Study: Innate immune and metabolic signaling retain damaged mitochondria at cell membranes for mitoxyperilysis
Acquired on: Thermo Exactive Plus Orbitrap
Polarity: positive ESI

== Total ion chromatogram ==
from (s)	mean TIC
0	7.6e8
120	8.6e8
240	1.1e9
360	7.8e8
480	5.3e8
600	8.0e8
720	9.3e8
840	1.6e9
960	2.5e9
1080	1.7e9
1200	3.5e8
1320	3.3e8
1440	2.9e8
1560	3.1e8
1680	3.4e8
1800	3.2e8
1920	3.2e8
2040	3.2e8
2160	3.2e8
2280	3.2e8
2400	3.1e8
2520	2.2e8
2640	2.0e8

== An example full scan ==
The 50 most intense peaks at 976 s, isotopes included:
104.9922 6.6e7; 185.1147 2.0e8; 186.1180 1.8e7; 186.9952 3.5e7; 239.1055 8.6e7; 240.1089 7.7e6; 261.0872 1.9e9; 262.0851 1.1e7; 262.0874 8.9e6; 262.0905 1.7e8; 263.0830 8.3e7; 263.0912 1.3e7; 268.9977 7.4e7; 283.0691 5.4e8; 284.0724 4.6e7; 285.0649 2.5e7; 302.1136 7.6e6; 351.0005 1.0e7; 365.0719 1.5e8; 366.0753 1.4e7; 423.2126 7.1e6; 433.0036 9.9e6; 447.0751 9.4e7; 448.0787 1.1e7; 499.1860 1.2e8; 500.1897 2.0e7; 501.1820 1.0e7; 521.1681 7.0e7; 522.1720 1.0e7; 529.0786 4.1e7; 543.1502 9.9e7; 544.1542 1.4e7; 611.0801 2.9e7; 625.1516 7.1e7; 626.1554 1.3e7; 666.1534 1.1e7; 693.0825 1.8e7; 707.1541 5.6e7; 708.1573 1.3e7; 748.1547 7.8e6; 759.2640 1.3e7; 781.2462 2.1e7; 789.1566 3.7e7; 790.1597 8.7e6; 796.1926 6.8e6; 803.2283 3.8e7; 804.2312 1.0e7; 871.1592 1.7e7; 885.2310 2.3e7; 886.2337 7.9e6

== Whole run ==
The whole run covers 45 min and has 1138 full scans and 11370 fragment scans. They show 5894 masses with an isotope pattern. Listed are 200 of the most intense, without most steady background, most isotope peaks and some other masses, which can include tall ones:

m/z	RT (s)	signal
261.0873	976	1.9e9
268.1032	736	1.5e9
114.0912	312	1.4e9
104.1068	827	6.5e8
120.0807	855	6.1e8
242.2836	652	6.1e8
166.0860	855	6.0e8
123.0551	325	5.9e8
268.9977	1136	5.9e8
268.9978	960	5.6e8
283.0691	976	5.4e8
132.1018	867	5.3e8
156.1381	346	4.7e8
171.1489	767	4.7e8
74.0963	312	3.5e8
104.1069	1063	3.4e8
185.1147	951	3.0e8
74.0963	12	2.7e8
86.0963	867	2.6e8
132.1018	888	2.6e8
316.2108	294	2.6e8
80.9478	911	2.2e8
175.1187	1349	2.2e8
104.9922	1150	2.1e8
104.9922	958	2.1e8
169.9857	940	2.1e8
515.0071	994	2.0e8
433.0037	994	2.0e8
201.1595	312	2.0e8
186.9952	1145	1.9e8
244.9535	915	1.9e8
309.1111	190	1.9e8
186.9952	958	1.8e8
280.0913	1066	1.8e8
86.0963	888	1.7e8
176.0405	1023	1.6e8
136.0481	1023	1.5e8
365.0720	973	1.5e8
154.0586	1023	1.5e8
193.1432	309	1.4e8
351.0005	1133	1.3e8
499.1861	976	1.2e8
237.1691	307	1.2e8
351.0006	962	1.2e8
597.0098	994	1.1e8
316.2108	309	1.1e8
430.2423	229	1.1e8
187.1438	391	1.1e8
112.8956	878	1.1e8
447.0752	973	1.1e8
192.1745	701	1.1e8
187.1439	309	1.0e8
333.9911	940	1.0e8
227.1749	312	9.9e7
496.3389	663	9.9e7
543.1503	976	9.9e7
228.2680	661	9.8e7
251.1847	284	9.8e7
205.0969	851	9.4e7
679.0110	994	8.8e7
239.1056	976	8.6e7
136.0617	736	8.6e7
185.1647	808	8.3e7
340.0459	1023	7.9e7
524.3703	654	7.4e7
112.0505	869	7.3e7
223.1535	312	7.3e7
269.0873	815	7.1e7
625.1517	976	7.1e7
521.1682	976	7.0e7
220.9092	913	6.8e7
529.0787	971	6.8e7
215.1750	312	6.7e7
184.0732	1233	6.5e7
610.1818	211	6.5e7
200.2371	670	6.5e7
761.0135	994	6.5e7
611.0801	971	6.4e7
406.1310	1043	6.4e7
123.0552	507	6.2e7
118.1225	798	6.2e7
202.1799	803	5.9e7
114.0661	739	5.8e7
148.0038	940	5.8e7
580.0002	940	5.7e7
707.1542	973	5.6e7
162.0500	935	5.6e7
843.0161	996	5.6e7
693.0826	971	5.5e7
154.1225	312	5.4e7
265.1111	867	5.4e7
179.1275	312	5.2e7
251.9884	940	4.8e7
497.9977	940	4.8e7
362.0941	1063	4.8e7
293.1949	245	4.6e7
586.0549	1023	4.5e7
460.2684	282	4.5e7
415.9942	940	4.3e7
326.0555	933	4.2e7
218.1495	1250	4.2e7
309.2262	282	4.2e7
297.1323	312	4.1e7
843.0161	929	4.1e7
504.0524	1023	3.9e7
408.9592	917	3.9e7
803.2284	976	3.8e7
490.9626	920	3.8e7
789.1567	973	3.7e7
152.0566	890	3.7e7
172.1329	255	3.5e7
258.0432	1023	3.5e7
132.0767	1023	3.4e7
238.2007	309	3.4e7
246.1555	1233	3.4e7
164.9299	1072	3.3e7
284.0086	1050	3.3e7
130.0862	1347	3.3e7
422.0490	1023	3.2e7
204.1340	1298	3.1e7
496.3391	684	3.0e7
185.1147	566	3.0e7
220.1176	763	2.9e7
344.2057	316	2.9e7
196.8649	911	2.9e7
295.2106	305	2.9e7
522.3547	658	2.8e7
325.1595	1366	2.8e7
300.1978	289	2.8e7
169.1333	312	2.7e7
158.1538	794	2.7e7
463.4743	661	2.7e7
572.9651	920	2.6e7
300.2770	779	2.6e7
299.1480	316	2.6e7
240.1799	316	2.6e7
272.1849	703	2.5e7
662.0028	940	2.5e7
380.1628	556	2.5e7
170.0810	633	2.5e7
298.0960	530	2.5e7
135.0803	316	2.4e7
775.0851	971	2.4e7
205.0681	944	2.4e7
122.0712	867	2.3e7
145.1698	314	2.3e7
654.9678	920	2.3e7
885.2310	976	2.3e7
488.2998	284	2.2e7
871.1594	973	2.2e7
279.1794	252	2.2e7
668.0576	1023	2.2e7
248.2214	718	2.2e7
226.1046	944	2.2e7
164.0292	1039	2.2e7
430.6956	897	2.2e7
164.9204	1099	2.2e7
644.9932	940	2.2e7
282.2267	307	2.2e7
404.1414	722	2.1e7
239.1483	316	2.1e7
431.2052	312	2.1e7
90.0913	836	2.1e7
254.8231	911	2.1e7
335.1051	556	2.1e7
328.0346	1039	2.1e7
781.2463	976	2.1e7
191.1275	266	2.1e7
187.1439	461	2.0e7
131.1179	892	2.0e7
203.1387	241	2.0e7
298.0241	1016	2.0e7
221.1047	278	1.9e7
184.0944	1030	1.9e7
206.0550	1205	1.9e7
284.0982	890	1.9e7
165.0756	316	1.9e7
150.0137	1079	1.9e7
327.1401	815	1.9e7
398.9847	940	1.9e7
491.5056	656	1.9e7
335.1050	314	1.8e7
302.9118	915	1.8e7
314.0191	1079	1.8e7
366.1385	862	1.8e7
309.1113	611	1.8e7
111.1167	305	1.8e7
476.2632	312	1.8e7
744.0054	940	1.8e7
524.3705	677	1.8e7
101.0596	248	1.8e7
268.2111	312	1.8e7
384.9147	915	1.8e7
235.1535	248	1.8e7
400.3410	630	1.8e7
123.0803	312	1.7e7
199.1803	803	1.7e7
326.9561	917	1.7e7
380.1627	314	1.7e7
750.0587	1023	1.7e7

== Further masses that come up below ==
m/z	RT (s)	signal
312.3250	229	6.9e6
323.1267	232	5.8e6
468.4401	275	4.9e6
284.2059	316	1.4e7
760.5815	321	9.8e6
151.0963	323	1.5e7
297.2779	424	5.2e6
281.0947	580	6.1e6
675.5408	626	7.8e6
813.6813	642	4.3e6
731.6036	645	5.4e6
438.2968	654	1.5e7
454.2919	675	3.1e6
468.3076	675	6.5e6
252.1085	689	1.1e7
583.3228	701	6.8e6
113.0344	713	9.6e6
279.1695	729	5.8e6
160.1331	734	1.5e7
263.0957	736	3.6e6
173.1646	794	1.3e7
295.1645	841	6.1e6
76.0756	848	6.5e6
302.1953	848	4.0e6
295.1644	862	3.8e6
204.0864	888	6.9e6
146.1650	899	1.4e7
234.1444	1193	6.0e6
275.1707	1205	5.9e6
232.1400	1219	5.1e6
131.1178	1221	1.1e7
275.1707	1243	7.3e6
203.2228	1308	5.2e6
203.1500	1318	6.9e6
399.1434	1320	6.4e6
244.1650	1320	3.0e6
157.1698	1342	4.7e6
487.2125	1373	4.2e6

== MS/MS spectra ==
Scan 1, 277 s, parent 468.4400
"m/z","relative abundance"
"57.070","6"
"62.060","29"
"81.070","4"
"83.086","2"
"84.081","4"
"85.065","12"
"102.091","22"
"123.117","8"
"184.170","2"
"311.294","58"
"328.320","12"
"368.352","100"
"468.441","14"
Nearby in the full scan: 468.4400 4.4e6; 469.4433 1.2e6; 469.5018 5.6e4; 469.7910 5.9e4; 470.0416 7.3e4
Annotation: [M+H]+ of C29H57NO3; probably CCCCCCCCCCCCCCCCCC(=O)OCCN1C(C)(C)CC(O)CC1(C)C or a near isomer. Estimated probability 0.72. Class: Fatty Acyls.
Assigned peaks:
- m/z 57.070 C4H9+
- m/z 62.060 C2H8NO+
- m/z 84.081 C5H10N+
- m/z 85.065 C5H9O+
- m/z 102.091 C5H12NO+
- m/z 123.117 C9H15+
- m/z 311.294 C20H39O2+ loss of C9H19NO
- m/z 328.320 C20H42NO2+ loss of C9H16O
- m/z 368.352 C23H46NO2+ loss of C6H12O
- m/z 468.441 C29H58NO3+ precursor

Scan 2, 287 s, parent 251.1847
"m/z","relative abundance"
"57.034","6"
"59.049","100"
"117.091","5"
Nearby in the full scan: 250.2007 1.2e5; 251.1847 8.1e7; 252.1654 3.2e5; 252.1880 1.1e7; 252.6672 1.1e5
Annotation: [M+H]+ of C12H26O5; best candidate, uncertain: Tetrapropylene glycol, CC(O)COC(C)COC(C)COC(C)CO. Estimated probability 0.53.
Possible structures for C12H26O5 [M+H]+ (probability):
- 53% Tetrapropylene glycol, CC(O)COC(C)COC(C)COC(C)CO
- 7% CC(O)COCC(C)OC(C)COCC(C)O
- 6% 1-[2-[2-(2-hydroxypropoxy)propoxy]propoxy]propan-2-ol, CC(O)COCC(C)OCC(C)OCC(C)O
- 4% 3-[3-[3-(3-hydroxypropoxy)propoxy]propoxy]propan-1-ol, OCCCOCCCOCCCOCCCO
- 30% none of these
Assigned peaks:
- m/z 57.034 C3H5O+
- m/z 59.049 C3H7O+ loss of C9H20O4
- m/z 117.091 C6H13O2+ loss of C6H14O3

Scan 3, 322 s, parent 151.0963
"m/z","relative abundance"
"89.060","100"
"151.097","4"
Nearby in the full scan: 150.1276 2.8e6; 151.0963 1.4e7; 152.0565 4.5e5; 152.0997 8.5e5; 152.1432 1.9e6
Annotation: Likely Triethylene glycol, OCCOCCOCCO (C6H14O4, [M+H]+). Estimated probability 0.76.
Possible structures for C6H14O4 [M+H]+ (probability):
- 76% Triethylene glycol, OCCOCCOCCO
- 24% none of these
Assigned peaks:
- m/z 89.060 C4H9O2+ (*CCOCCO)
- m/z 151.097 C6H15O4+ precursor

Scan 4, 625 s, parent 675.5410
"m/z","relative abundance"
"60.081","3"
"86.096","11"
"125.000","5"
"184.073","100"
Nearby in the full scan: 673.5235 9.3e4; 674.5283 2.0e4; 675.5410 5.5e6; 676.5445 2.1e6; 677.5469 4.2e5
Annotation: [M+H]+ of SM 32:1;O2, C37H75N2O6P (rule-based lipid annotation).
Assigned peaks:
- m/z 86.096 C5H12N+
- m/z 125.000 C2H6O4P+
- m/z 184.073 C5H15NO4P+

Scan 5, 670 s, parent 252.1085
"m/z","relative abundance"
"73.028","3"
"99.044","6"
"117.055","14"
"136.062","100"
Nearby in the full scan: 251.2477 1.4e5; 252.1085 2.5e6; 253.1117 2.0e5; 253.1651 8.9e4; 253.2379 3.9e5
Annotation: C10H13N5O3, seen as [M+H]+. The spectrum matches Deoxyadenosine, Nc1ncnc2c1ncn2C1CC(O)C(CO)O1 (MSI level 2).
Assigned peaks:
- m/z 73.028 C3H5O2+ loss of C7H9N5O
- m/z 99.044 C5H7O2+ loss of C5H7N5O
- m/z 117.055 C5H9O3+ (*C1CC(O)C(CO)O1)
- m/z 136.062 C5H6N5+ protonated adenine

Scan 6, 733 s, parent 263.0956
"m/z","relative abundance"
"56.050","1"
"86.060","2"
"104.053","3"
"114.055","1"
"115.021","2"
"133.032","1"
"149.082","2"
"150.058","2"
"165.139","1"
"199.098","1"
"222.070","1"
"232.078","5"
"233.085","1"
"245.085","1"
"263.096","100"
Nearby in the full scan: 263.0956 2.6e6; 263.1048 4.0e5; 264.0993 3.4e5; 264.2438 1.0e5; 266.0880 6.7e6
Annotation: Likely Thiochrome, CC1=C(CCO)SC2=Nc3nc(C)ncc3CN21 (C12H14N4OS, [M+H]+). Estimated probability 0.86.
Possible structures for C12H14N4OS [M+H]+ (probability):
- 86% Thiochrome, CC1=C(CCO)SC2=Nc3nc(C)ncc3CN21
- 14% none of these
Assigned peaks:
- m/z 56.050 C3H6N+
- m/z 86.060 C4H8NO+ loss of C8H7N3S
- m/z 104.053 C4H10NS+ loss of C8H5N3O
- m/z 115.021 C5H7OS+ loss of C7H8N4
- m/z 149.082 C7H9N4+ loss of C5H6OS
- m/z 199.098 C11H11N4+ loss of CH4OS
- m/z 222.070 C10H12N3OS+ loss of C2H3N
- m/z 232.078 C11H12N4S+•
- m/z 233.085 C11H13N4S+ loss of CH2O
- m/z 245.085 C12H13N4S+ loss of H2O
- m/z 263.096 C12H15N4OS+ precursor

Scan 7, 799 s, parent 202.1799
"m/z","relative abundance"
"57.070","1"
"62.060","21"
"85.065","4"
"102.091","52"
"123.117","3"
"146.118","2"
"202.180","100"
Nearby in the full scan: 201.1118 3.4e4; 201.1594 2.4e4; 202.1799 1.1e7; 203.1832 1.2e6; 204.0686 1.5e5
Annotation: [M+H]+, C11H23NO2, CC1(C)CC(O)CC(C)(C)N1CCO, 4-Hydroxy-1-(2-hydroxyethyl)-2,2,6,6-tetramethylpiperidine [level 2].
Assigned peaks:
- m/z 62.060 C2H8NO+ loss of C9H16O
- m/z 85.065 C5H9O+ loss of C6H15NO
- m/z 102.091 C5H12NO+ loss of C6H12O
- m/z 123.117 C9H15+
- m/z 146.118 C7H16NO2+ loss of C4H8
- m/z 202.180 C11H24NO2+ precursor

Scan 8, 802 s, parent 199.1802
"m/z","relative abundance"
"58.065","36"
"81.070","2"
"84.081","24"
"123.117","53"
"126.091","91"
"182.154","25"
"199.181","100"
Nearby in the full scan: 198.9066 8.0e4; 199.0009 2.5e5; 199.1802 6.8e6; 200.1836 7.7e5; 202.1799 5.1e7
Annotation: Likely N-(2,2,6,6-tetramethylpiperidin-4-yl)acetamide, CC(=O)NC1CC(C)(C)NC(C)(C)C1 (C11H22N2O, [M+H]+). Estimated probability 0.75.
Possible structures for C11H22N2O [M+H]+ (probability):
- 75% N-(2,2,6,6-tetramethylpiperidin-4-yl)acetamide, CC(=O)NC1CC(C)(C)NC(C)(C)C1
- 25% none of these
Assigned peaks:
- m/z 58.065 C3H8N+ loss of C8H15NO
- m/z 84.081 C5H10N+ tetrahydropyridinium (piperidine type)
- m/z 123.117 C9H15+ loss of C2H8N2O
- m/z 126.091 C7H12NO+ loss of C4H11N
- m/z 182.154 C11H20NO+ loss of NH3
- m/z 199.181 C11H23N2O+ precursor

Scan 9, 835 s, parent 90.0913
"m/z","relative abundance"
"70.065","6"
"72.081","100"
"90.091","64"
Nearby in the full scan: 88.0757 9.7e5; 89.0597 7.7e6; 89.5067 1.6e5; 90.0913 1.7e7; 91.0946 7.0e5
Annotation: Likely Dimethylethanolamine, CN(C)CCO (C4H11NO, [M+H]+). Estimated probability 0.77. Class: Organonitrogen compounds.
Possible structures for C4H11NO [M+H]+ (probability):
- 77% Dimethylethanolamine, CN(C)CCO
- 23% none of these
Assigned peaks:
- m/z 72.081 C4H10N+ loss of H2O
- m/z 90.091 C4H12NO+ precursor

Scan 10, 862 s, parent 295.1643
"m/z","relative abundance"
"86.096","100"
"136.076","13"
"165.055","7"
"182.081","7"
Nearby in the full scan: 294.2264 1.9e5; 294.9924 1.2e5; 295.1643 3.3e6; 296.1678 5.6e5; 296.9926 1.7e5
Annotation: [M+H]+ of C15H22N2O4; a weak lead is H-Leu-Tyr-OH, CC(C)CC(N)C(=O)NC(Cc1ccc(O)cc1)C(=O)O or something close to it. Estimated probability 0.65.
Assigned peaks:
- m/z 86.096 C5H12N+
- m/z 136.076 C8H10NO+ loss of C7H13NO3
- m/z 165.055 C9H9O3+ loss of C6H14N2O
- m/z 182.081 C9H12NO3+ loss of C6H11NO

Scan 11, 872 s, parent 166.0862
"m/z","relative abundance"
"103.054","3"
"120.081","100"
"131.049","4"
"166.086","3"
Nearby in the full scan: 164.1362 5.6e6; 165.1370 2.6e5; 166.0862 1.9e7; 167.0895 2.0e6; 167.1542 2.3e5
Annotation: Putatively Phenylalanine (C9H11NO2, [M+H]+): NC(Cc1ccccc1)C(=O)O.
Assigned peaks:
- m/z 103.054 C8H7+ loss of CH5NO2
- m/z 120.081 C8H10N+ loss of CH2O2
- m/z 131.049 C9H7O+ loss of H2O + NH3
- m/z 166.086 C9H12NO2+ precursor

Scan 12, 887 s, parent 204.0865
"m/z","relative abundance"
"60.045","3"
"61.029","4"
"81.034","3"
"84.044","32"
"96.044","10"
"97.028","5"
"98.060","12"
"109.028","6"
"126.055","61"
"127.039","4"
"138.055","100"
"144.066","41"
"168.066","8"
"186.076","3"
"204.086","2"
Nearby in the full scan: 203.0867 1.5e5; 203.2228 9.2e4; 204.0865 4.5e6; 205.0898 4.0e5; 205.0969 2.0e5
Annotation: C8H15NO6, seen as [M+H-H2O]+. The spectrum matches N-acetylglucosamine, CC(O)=NC1C(O)OC(CO)C(O)C1O (MSI level 2). Alternative with the same formula: N-Acetyl-D-Mannosamine (CC(=O)NC(C=O)C(O)C(O)C(O)CO).
Assigned peaks:
- m/z 60.045 C2H6NO+ loss of C6H8O4
- m/z 61.029 C2H5O2+ loss of C6H9NO3
- m/z 81.034 C5H5O+ loss of C3H9NO4
- m/z 84.044 C4H6NO+ loss of C4H8O4
- m/z 96.044 C5H6NO+ loss of C3H8O4
- m/z 97.028 C5H5O2+ loss of C3H9NO3
- m/z 98.060 C5H8NO+ loss of C3H6O4
- m/z 109.028 C6H5O2+
- m/z 126.055 C6H8NO2+ loss of C2H6O3
- m/z 127.039 C6H7O3+ loss of C2H7NO2
- m/z 138.055 C7H8NO2+
- m/z 144.066 C6H10NO3+ loss of C2H4O2
- m/z 168.066 C8H10NO3+ loss of 2 H2O
- m/z 186.076 C8H12NO4+ loss of H2O
- m/z 204.086 C8H14NO5+ precursor

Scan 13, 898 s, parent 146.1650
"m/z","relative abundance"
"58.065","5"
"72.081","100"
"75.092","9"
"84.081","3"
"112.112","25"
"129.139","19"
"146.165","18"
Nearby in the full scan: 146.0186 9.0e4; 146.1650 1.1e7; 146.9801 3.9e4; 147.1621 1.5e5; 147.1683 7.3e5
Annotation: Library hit: spermidine; C7H19N3; [M+H]+; NCCCCNCCCN.
Assigned peaks:
- m/z 58.065 C3H8N+ loss of C4H12N2
- m/z 72.081 C4H10N+ (*CCCCN)
- m/z 75.092 C3H11N2+ loss of C4H9N
- m/z 129.139 C7H17N2+ loss of NH3
- m/z 146.165 C7H20N3+ precursor

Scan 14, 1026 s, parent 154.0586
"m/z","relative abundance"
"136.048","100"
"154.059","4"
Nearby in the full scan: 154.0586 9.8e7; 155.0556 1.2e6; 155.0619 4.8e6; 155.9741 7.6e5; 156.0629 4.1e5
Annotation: Likely Creatine, CN(CC(=O)O)C(=N)N (C4H9N3O2, [M+Na]+). Estimated probability 0.78.
Possible structures for C4H9N3O2 [M+Na]+ (probability):
- 78% Creatine, CN(CC(=O)O)C(=N)N
- 5% 2-carbamimidamidopropanoic acid, CC(NC(=N)N)C(=O)O
- 17% none of these
Assigned peaks:
- m/z 136.048 C4H7N3NaO+ loss of H2O
- m/z 154.059 C4H9N3NaO2+ precursor

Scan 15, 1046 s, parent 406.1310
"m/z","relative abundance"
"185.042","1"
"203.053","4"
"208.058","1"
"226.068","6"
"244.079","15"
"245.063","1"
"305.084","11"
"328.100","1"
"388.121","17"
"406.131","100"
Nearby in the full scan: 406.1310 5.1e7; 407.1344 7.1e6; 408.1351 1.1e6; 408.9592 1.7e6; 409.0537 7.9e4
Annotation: [M+Na]+ of Gal.beta.1-4GlcNAc (C14H25NO11); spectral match. CC(=O)NC1C(O)OC(CO)C(OC2OC(CO)C(O)C(O)C2O)C1O Regioisomers cannot be ruled out by MS2.
Assigned peaks:
- m/z 185.042 C6H10NaO5+
- m/z 203.053 C6H12NaO6+
- m/z 208.058 C8H11NNaO4+ loss of C6H14O7
- m/z 226.068 C8H13NNaO5+ loss of C6H12O6
- m/z 244.079 C8H15NNaO6+ loss of C6H10O5
- m/z 245.063 C8H14NaO7+ loss of C6H11NO4
- m/z 305.084 C10H18NaO9+ loss of C4H7NO2
- m/z 328.100 C12H19NNaO8+ loss of C2H6O3
- m/z 388.121 C14H23NNaO10+ loss of H2O
- m/z 406.131 C14H25NNaO11+ precursor

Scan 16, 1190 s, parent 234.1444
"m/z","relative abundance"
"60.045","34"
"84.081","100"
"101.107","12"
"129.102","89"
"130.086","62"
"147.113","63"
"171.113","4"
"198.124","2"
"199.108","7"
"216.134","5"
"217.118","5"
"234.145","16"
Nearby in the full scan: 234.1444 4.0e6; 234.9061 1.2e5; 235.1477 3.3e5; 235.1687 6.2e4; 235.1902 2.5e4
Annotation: [M+H]+ of C9H19N3O4; a weak lead is Seryl-lysine, NCCCCC(NC(=O)C(N)CO)C(=O)O or something close to it. Estimated probability 0.53. Class: Carboxylic acids and derivatives.
Possible structures for C9H19N3O4 [M+H]+ (probability):
- 46% Seryl-lysine, NCCCCC(NC(=O)C(N)CO)C(=O)O
- 54% none of these
Assigned peaks:
- m/z 60.045 C2H6NO+ loss of C7H14N2O3
- m/z 84.081 C5H10N+ loss of C4H10N2O4
- m/z 101.107 C5H13N2+ loss of C4H7NO4
- m/z 129.102 C6H13N2O+ loss of C3H7NO3
- m/z 130.086 C6H12NO2+ loss of C3H8N2O2
- m/z 147.113 C6H15N2O2+ loss of C3H5NO2
- m/z 171.113 C8H15N2O2+ loss of CH5NO2
- m/z 199.108 C9H15N2O3+ loss of H2O + NH3
- m/z 216.134 C9H18N3O3+ loss of H2O
- m/z 217.118 C9H17N2O4+ loss of NH3
- m/z 234.145 C9H20N3O4+ precursor

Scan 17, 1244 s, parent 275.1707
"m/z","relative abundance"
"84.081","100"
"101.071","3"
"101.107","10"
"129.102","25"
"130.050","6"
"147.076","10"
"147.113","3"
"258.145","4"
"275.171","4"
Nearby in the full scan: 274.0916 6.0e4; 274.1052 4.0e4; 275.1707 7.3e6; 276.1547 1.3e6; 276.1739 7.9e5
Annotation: [M+H]+ of C11H22N4O4; a weak lead is Lys-Gln, NCCCCC(N)C(=O)NC(CCC(N)=O)C(=O)O or something close to it. Estimated probability 0.60. Class: Carboxylic acids and derivatives.
Assigned peaks:
- m/z 84.081 C5H10N+ loss of C6H13N3O4
- m/z 101.107 C5H13N2+ loss of C6H10N2O4
- m/z 129.102 C6H13N2O+ loss of C5H10N2O3
- m/z 130.050 C5H8NO3+ loss of C6H15N3O
- m/z 147.076 C5H11N2O3+ loss of C6H12N2O
- m/z 258.145 C11H20N3O4+ loss of NH3
- m/z 275.171 C11H23N4O4+ precursor

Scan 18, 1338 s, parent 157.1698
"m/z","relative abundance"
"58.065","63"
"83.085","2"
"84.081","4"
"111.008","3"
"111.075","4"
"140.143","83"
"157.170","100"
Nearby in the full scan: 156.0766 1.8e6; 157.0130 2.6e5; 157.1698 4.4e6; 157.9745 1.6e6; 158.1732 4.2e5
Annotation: [M+H]+, C9H20N2, CC1(C)CC(N)CC(C)(C)N1, 4-Amino-2,2,6,6-tetramethylpyridine [level 2].
Assigned peaks:
- m/z 58.065 C3H8N+ loss of C6H13N
- m/z 83.085 C6H11+ loss of C3H10N2
- m/z 84.081 C5H10N+ tetrahydropyridinium (piperidine type)
- m/z 140.143 C9H18N+ loss of NH3
- m/z 157.170 C9H21N2+ precursor

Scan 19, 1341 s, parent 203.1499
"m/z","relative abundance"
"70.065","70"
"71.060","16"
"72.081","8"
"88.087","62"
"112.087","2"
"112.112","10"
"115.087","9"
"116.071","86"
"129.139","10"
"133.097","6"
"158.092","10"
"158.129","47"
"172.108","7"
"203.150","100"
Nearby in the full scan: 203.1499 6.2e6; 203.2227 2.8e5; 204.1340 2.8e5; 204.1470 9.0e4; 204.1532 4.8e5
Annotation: [M+H]+ of C8H18N4O2; best candidate, uncertain: Symmetric dimethylarginine, CN=C(NC)NCCCC(N)C(=O)O. Estimated probability 0.53.
Possible structures for C8H18N4O2 [M+H]+ (probability):
- 53% Symmetric dimethylarginine, CN=C(NC)NCCCC(N)C(=O)O
- 12% N,N-dimethylarginine, [H]N=C(NCCCC(N)C(=O)O)N(C)C
- 35% none of these
Assigned peaks:
- m/z 70.065 C4H8N+ loss of C4H11N3O2
- m/z 71.060 C3H7N2+ loss of C5H12N2O2
- m/z 72.081 C4H10N+ loss of C4H9N3O2
- m/z 88.087 C3H10N3+ loss of C5H9NO2
- m/z 112.112 C7H14N+ loss of CH5N3O2
- m/z 115.087 C5H11N2O+ loss of C3H8N2O
- m/z 116.071 C5H10NO2+ loss of C3H9N3
- m/z 129.139 C7H17N2+ loss of CH2N2O2
- m/z 133.097 C5H13N2O2+ loss of C3H6N2
- m/z 158.092 C6H12N3O2+ loss of C2H7N
- m/z 158.129 C7H16N3O+ loss of CH3NO
- m/z 172.108 C7H14N3O2+ loss of CH5N
- m/z 203.150 C8H19N4O2+ precursor

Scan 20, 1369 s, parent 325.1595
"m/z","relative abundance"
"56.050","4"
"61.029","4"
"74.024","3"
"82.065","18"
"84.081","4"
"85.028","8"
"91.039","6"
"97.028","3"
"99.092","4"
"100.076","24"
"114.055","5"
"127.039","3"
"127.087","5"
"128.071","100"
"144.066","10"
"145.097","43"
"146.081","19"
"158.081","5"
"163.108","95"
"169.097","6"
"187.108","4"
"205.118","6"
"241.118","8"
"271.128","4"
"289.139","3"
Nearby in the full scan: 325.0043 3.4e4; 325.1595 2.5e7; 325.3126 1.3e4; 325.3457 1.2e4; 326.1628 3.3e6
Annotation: [M+H]+ of C12H24N2O8; probably 5-(beta-galactosyloxy)-lysine, NCC(CCC(N)C(=O)O)OC1OC(CO)C(O)C(O)C1O or a near isomer. Estimated probability 0.72. Class: Fatty Acyls.
Assigned peaks:
- m/z 61.029 C2H5O2+
- m/z 82.065 C5H8N+
- m/z 84.081 C5H10N+
- m/z 85.028 C4H5O2+
- m/z 91.039 C3H7O3+
- m/z 100.076 C5H10NO+
- m/z 114.055 C5H8NO2+
- m/z 127.087 C6H11N2O+ loss of C6H14O7
- m/z 128.071 C6H10NO2+ loss of C6H15NO6
- m/z 144.066 C6H10NO3+ loss of C6H15NO5
- m/z 145.097 C6H13N2O2+ loss of C6H12O6
- m/z 146.081 C6H12NO3+ loss of C6H13NO5
- m/z 158.081 C7H12NO3+ loss of C5H13NO5
- m/z 163.108 C6H15N2O3+ loss of C6H10O5
- m/z 169.097 C8H13N2O2+
- m/z 205.118 C8H17N2O4+ loss of C4H8O4
- m/z 241.118 C11H17N2O4+
- m/z 271.128 C12H19N2O5+ loss of 3 H2O

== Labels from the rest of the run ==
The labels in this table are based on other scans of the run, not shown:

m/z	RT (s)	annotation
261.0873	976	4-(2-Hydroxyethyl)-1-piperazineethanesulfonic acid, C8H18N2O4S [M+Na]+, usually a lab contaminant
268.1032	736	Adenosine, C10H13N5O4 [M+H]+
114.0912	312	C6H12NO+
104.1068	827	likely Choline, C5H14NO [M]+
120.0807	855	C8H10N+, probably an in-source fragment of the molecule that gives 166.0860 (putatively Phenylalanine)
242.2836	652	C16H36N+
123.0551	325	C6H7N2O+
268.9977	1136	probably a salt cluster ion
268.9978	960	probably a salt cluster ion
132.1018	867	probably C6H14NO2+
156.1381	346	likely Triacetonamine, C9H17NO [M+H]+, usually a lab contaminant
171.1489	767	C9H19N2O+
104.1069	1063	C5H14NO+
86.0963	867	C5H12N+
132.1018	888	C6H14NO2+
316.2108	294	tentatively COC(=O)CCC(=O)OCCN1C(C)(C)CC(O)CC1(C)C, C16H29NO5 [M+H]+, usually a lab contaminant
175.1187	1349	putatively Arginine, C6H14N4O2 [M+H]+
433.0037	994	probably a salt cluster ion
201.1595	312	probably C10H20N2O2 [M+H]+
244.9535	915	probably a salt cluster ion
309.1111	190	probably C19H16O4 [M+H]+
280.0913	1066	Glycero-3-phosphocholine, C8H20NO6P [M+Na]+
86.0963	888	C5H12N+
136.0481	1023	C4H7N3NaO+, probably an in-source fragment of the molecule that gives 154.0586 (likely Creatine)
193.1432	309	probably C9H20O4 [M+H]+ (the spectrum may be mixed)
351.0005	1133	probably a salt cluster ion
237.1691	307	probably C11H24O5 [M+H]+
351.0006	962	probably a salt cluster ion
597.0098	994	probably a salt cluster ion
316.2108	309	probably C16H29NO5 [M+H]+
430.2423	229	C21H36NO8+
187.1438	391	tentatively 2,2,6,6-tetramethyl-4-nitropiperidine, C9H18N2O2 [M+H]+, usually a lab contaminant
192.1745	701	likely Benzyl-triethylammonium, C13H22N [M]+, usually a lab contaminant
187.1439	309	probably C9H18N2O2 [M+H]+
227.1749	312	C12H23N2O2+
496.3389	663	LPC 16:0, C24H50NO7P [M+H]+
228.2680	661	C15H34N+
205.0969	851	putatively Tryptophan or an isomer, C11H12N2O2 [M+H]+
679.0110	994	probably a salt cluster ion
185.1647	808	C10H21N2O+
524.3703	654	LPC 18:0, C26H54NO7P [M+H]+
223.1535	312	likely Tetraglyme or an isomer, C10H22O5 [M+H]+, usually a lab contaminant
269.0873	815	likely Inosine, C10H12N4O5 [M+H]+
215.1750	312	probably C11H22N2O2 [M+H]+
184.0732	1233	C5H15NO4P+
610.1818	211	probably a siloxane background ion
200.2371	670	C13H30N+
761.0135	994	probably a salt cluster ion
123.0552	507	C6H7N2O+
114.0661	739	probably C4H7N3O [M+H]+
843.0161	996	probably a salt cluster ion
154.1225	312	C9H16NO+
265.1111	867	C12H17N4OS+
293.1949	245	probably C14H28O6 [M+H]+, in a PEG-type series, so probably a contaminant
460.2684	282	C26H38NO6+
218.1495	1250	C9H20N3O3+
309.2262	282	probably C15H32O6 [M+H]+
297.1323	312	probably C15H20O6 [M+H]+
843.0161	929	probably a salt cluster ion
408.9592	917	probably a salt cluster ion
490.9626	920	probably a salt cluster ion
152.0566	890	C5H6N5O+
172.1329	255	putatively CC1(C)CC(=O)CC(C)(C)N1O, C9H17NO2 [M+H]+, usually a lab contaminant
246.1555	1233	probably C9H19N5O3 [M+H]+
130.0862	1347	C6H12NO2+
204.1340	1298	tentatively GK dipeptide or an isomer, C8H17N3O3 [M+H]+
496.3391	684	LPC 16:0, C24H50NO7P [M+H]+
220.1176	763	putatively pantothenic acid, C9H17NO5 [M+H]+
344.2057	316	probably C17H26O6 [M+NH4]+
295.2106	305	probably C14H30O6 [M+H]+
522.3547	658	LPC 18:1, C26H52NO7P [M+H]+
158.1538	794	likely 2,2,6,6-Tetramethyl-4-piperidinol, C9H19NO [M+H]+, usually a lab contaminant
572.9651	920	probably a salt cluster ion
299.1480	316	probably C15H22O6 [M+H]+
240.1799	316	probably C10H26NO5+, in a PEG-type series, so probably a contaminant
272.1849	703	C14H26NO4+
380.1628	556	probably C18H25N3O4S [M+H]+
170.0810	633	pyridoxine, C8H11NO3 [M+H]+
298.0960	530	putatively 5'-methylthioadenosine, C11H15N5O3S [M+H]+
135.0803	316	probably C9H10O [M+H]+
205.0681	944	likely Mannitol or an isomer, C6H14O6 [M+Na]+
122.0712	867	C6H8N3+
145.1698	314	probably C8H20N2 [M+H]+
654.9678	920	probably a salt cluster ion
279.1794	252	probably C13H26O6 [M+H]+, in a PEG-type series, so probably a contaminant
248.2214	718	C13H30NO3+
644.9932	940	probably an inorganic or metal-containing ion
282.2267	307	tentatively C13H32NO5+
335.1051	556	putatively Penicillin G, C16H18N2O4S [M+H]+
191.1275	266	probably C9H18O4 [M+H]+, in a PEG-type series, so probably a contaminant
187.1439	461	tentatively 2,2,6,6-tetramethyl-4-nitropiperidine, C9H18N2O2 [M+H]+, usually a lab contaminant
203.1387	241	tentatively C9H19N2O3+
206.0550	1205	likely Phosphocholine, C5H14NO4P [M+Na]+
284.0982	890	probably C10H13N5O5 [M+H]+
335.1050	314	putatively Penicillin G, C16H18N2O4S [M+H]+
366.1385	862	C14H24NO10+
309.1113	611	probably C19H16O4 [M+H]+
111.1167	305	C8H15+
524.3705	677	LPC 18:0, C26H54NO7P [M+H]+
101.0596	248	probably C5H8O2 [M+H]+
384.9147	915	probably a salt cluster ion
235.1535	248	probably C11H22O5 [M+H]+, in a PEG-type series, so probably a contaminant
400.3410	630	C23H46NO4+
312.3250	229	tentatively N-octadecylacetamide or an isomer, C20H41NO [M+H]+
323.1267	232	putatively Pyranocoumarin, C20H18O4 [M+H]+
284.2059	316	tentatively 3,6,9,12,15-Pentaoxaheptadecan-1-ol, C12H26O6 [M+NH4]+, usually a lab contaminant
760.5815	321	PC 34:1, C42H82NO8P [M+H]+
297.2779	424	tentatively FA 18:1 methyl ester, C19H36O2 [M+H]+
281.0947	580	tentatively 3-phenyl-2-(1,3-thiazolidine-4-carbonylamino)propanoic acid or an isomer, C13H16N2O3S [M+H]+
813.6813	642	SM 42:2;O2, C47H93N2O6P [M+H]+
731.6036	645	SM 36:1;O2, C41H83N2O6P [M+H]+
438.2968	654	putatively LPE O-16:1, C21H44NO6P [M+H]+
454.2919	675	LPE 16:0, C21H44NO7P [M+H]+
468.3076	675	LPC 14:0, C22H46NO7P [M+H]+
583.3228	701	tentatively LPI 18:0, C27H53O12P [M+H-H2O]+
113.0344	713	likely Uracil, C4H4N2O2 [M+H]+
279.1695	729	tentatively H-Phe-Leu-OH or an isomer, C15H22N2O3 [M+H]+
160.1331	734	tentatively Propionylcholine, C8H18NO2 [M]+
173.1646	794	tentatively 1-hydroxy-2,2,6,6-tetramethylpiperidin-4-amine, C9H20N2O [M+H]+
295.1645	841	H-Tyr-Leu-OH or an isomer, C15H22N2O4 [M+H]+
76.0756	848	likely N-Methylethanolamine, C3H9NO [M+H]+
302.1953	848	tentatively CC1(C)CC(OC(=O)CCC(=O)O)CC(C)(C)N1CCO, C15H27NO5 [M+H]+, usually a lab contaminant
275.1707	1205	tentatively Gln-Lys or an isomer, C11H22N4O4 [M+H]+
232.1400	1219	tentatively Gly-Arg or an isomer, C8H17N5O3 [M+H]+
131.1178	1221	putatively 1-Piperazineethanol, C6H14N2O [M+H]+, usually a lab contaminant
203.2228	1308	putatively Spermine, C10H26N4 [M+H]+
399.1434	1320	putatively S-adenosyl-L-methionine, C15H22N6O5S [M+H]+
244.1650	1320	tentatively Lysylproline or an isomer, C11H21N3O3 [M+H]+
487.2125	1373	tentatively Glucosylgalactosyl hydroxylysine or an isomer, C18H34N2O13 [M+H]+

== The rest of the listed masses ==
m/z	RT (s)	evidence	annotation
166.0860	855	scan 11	putatively Phenylalanine, C9H11NO2 [M+H]+
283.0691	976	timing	probably [M+2Na-H]+ of the molecule that gives 261.0873 (C8H18N2O4S), usually a lab contaminant
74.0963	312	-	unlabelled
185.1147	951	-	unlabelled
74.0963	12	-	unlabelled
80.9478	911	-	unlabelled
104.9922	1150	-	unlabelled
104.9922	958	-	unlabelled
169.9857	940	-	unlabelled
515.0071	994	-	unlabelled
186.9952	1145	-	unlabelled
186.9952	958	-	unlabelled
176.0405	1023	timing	probably [M+2Na-H]+ of the molecule that gives 154.0586 (likely Creatine)
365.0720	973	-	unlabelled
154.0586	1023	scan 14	likely Creatine, C4H9N3O2 [M+Na]+
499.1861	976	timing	probably [2M+Na]+ of the molecule that gives 261.0873 (C8H18N2O4S), usually a lab contaminant
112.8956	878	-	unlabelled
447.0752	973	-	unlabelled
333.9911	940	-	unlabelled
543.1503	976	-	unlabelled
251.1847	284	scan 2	tentatively Tetrapropylene glycol, C12H26O5 [M+H]+, usually a lab contaminant
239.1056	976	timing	probably [M+H]+ of the molecule that gives 261.0873 (C8H18N2O4S), usually a lab contaminant
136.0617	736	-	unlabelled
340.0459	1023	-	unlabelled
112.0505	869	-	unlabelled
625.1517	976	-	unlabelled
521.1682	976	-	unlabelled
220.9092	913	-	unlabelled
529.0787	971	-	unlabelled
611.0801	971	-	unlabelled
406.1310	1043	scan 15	putatively Gal.beta.1-4GlcNAc or an isomer, C14H25NO11 [M+Na]+
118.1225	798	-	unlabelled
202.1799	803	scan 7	putatively 4-Hydroxy-1-(2-hydroxyethyl)-2,2,6,6-tetramethylpiperidine, C11H23NO2 [M+H]+, usually a lab contaminant
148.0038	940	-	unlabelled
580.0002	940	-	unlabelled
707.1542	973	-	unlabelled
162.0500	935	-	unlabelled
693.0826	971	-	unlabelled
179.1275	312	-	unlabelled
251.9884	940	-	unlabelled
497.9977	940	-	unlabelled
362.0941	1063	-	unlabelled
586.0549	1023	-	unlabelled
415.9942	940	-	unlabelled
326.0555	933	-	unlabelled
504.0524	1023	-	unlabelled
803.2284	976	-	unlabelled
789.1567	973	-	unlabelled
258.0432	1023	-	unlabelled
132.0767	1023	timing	probably [M+H]+ of the molecule that gives 154.0586 (likely Creatine)
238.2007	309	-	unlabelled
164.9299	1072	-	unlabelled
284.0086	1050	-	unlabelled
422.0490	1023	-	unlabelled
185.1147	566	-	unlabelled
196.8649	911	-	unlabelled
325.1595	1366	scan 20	likely 5-(beta-galactosyloxy)-lysine or an isomer, C12H24N2O8 [M+H]+
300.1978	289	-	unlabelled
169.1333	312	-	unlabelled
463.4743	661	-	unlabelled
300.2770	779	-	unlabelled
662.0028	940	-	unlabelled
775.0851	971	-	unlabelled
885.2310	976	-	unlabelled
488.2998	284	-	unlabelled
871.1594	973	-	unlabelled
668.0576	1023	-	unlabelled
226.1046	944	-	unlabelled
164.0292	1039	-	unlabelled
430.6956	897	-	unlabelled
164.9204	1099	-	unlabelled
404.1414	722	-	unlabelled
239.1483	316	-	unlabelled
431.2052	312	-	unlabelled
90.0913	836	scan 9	likely Dimethylethanolamine, C4H11NO [M+H]+
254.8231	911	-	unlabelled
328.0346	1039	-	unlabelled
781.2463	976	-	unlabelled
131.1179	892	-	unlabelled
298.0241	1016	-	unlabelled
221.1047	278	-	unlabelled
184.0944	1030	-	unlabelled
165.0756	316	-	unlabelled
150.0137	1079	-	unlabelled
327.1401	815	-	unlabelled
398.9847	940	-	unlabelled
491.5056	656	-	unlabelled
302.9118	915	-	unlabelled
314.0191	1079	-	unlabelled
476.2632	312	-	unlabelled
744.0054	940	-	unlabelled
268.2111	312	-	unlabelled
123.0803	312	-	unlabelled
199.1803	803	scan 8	likely N-(2,2,6,6-tetramethylpiperidin-4-yl)acetamide, C11H22N2O [M+H]+, usually a lab contaminant
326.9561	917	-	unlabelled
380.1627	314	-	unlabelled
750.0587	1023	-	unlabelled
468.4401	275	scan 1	likely CCCCCCCCCCCCCCCCCC(=O)OCCN1C(C)(C)CC(O)CC1(C)C or an isomer, C29H57NO3 [M+H]+, usually a lab contaminant
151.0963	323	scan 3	likely Triethylene glycol, C6H14O4 [M+H]+, usually a lab contaminant
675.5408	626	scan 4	SM 32:1;O2, C37H75N2O6P [M+H]+
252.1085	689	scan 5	putatively Deoxyadenosine, C10H13N5O3 [M+H]+
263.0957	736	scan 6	likely Thiochrome, C12H14N4OS [M+H]+
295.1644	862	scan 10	tentatively H-Leu-Tyr-OH or an isomer, C15H22N2O4 [M+H]+
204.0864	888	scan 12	putatively N-acetylglucosamine or an isomer, C8H15NO6 [M+H-H2O]+
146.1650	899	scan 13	putatively spermidine, C7H19N3 [M+H]+
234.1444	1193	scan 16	tentatively Seryl-lysine or an isomer, C9H19N3O4 [M+H]+
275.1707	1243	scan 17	tentatively Lys-Gln or an isomer, C11H22N4O4 [M+H]+
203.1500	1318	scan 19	tentatively Symmetric dimethylarginine, C8H18N4O2 [M+H]+
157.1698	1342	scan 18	putatively 4-Amino-2,2,6,6-tetramethylpyridine, C9H20N2 [M+H]+, usually a lab contaminant

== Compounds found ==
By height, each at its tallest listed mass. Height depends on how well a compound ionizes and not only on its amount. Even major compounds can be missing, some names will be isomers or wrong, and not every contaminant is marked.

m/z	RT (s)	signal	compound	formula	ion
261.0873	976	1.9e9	4-(2-Hydroxyethyl)-1-piperazineethanesulfonic acid, usually a lab contaminant	C8H18N2O4S	[M+Na]+
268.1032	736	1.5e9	Adenosine	C10H13N5O4	[M+H]+
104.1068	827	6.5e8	likely Choline	C5H14NO	[M]+
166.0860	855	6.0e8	putatively Phenylalanine	C9H11NO2	[M+H]+
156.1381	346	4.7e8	likely Triacetonamine, usually a lab contaminant	C9H17NO	[M+H]+
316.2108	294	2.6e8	tentatively COC(=O)CCC(=O)OCCN1C(C)(C)CC(O)CC1(C)C, usually a lab contaminant	C16H29NO5	[M+H]+
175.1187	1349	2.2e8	putatively Arginine	C6H14N4O2	[M+H]+
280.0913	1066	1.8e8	Glycero-3-phosphocholine	C8H20NO6P	[M+Na]+
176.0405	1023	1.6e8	likely Creatine	C4H9N3O2	probably [M+2Na-H]+
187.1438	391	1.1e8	tentatively 2,2,6,6-tetramethyl-4-nitropiperidine, usually a lab contaminant	C9H18N2O2	[M+H]+
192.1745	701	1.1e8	likely Benzyl-triethylammonium, usually a lab contaminant	C13H22N	[M]+
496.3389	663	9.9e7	LPC 16:0	C24H50NO7P	[M+H]+
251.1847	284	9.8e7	tentatively Tetrapropylene glycol, usually a lab contaminant	C12H26O5	[M+H]+
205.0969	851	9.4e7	putatively Tryptophan or an isomer	C11H12N2O2	[M+H]+
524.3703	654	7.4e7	LPC 18:0	C26H54NO7P	[M+H]+
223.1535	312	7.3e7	likely Tetraglyme or an isomer, usually a lab contaminant	C10H22O5	[M+H]+
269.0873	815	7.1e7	likely Inosine	C10H12N4O5	[M+H]+
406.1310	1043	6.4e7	putatively Gal.beta.1-4GlcNAc or an isomer	C14H25NO11	[M+Na]+
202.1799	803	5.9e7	putatively 4-Hydroxy-1-(2-hydroxyethyl)-2,2,6,6-tetramethylpiperidine, usually a lab contaminant	C11H23NO2	[M+H]+
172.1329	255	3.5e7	putatively CC1(C)CC(=O)CC(C)(C)N1O, usually a lab contaminant	C9H17NO2	[M+H]+
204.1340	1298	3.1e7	tentatively GK dipeptide or an isomer	C8H17N3O3	[M+H]+
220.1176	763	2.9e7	putatively pantothenic acid	C9H17NO5	[M+H]+
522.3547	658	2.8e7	LPC 18:1	C26H52NO7P	[M+H]+
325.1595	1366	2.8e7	likely 5-(beta-galactosyloxy)-lysine or an isomer	C12H24N2O8	[M+H]+
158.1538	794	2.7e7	likely 2,2,6,6-Tetramethyl-4-piperidinol, usually a lab contaminant	C9H19NO	[M+H]+
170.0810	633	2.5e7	pyridoxine	C8H11NO3	[M+H]+
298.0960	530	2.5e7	putatively 5'-methylthioadenosine	C11H15N5O3S	[M+H]+
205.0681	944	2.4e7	likely Mannitol or an isomer	C6H14O6	[M+Na]+
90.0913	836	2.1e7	likely Dimethylethanolamine	C4H11NO	[M+H]+
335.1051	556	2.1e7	putatively Penicillin G	C16H18N2O4S	[M+H]+
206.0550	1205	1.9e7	likely Phosphocholine	C5H14NO4P	[M+Na]+
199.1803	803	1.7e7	likely N-(2,2,6,6-tetramethylpiperidin-4-yl)acetamide, usually a lab contaminant	C11H22N2O	[M+H]+
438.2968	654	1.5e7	putatively LPE O-16:1	C21H44NO6P	[M+H]+
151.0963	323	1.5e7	likely Triethylene glycol, usually a lab contaminant	C6H14O4	[M+H]+
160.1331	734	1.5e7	tentatively Propionylcholine	C8H18NO2	[M]+
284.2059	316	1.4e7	tentatively 3,6,9,12,15-Pentaoxaheptadecan-1-ol, usually a lab contaminant	C12H26O6	[M+NH4]+
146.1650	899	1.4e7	putatively spermidine	C7H19N3	[M+H]+
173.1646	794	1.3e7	tentatively 1-hydroxy-2,2,6,6-tetramethylpiperidin-4-amine	C9H20N2O	[M+H]+
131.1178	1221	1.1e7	putatively 1-Piperazineethanol, usually a lab contaminant	C6H14N2O	[M+H]+
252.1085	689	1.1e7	putatively Deoxyadenosine	C10H13N5O3	[M+H]+
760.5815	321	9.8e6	PC 34:1	C42H82NO8P	[M+H]+
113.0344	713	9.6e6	likely Uracil	C4H4N2O2	[M+H]+
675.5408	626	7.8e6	SM 32:1;O2	C37H75N2O6P	[M+H]+
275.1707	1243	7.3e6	tentatively Lys-Gln or an isomer	C11H22N4O4	[M+H]+
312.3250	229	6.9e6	tentatively N-octadecylacetamide or an isomer	C20H41NO	[M+H]+
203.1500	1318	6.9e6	tentatively Symmetric dimethylarginine	C8H18N4O2	[M+H]+
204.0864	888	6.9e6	putatively N-acetylglucosamine or an isomer	C8H15NO6	[M+H-H2O]+
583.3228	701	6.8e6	tentatively LPI 18:0	C27H53O12P	[M+H-H2O]+
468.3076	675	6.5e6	LPC 14:0	C22H46NO7P	[M+H]+
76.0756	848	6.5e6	likely N-Methylethanolamine	C3H9NO	[M+H]+
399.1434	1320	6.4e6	putatively S-adenosyl-L-methionine	C15H22N6O5S	[M+H]+
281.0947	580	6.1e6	tentatively 3-phenyl-2-(1,3-thiazolidine-4-carbonylamino)propanoic acid or an isomer	C13H16N2O3S	[M+H]+
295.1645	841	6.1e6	H-Tyr-Leu-OH or an isomer	C15H22N2O4	[M+H]+
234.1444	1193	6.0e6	tentatively Seryl-lysine or an isomer	C9H19N3O4	[M+H]+
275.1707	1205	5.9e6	tentatively Gln-Lys or an isomer	C11H22N4O4	[M+H]+
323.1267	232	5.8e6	putatively Pyranocoumarin	C20H18O4	[M+H]+
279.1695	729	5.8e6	tentatively H-Phe-Leu-OH or an isomer	C15H22N2O3	[M+H]+
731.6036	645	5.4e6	SM 36:1;O2	C41H83N2O6P	[M+H]+
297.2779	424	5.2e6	tentatively FA 18:1 methyl ester	C19H36O2	[M+H]+
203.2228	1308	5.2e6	putatively Spermine	C10H26N4	[M+H]+
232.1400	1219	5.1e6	tentatively Gly-Arg or an isomer	C8H17N5O3	[M+H]+
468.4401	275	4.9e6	likely CCCCCCCCCCCCCCCCCC(=O)OCCN1C(C)(C)CC(O)CC1(C)C or an isomer, usually a lab contaminant	C29H57NO3	[M+H]+
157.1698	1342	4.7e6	putatively 4-Amino-2,2,6,6-tetramethylpyridine, usually a lab contaminant	C9H20N2	[M+H]+
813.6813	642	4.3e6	SM 42:2;O2	C47H93N2O6P	[M+H]+
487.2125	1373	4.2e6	tentatively Glucosylgalactosyl hydroxylysine or an isomer	C18H34N2O13	[M+H]+
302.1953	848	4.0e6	tentatively CC1(C)CC(OC(=O)CCC(=O)O)CC(C)(C)N1CCO, usually a lab contaminant	C15H27NO5	[M+H]+
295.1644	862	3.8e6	tentatively H-Leu-Tyr-OH or an isomer	C15H22N2O4	[M+H]+
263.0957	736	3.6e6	likely Thiochrome	C12H14N4OS	[M+H]+
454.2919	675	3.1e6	LPE 16:0	C21H44NO7P	[M+H]+
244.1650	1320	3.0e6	tentatively Lysylproline or an isomer	C11H21N3O3	[M+H]+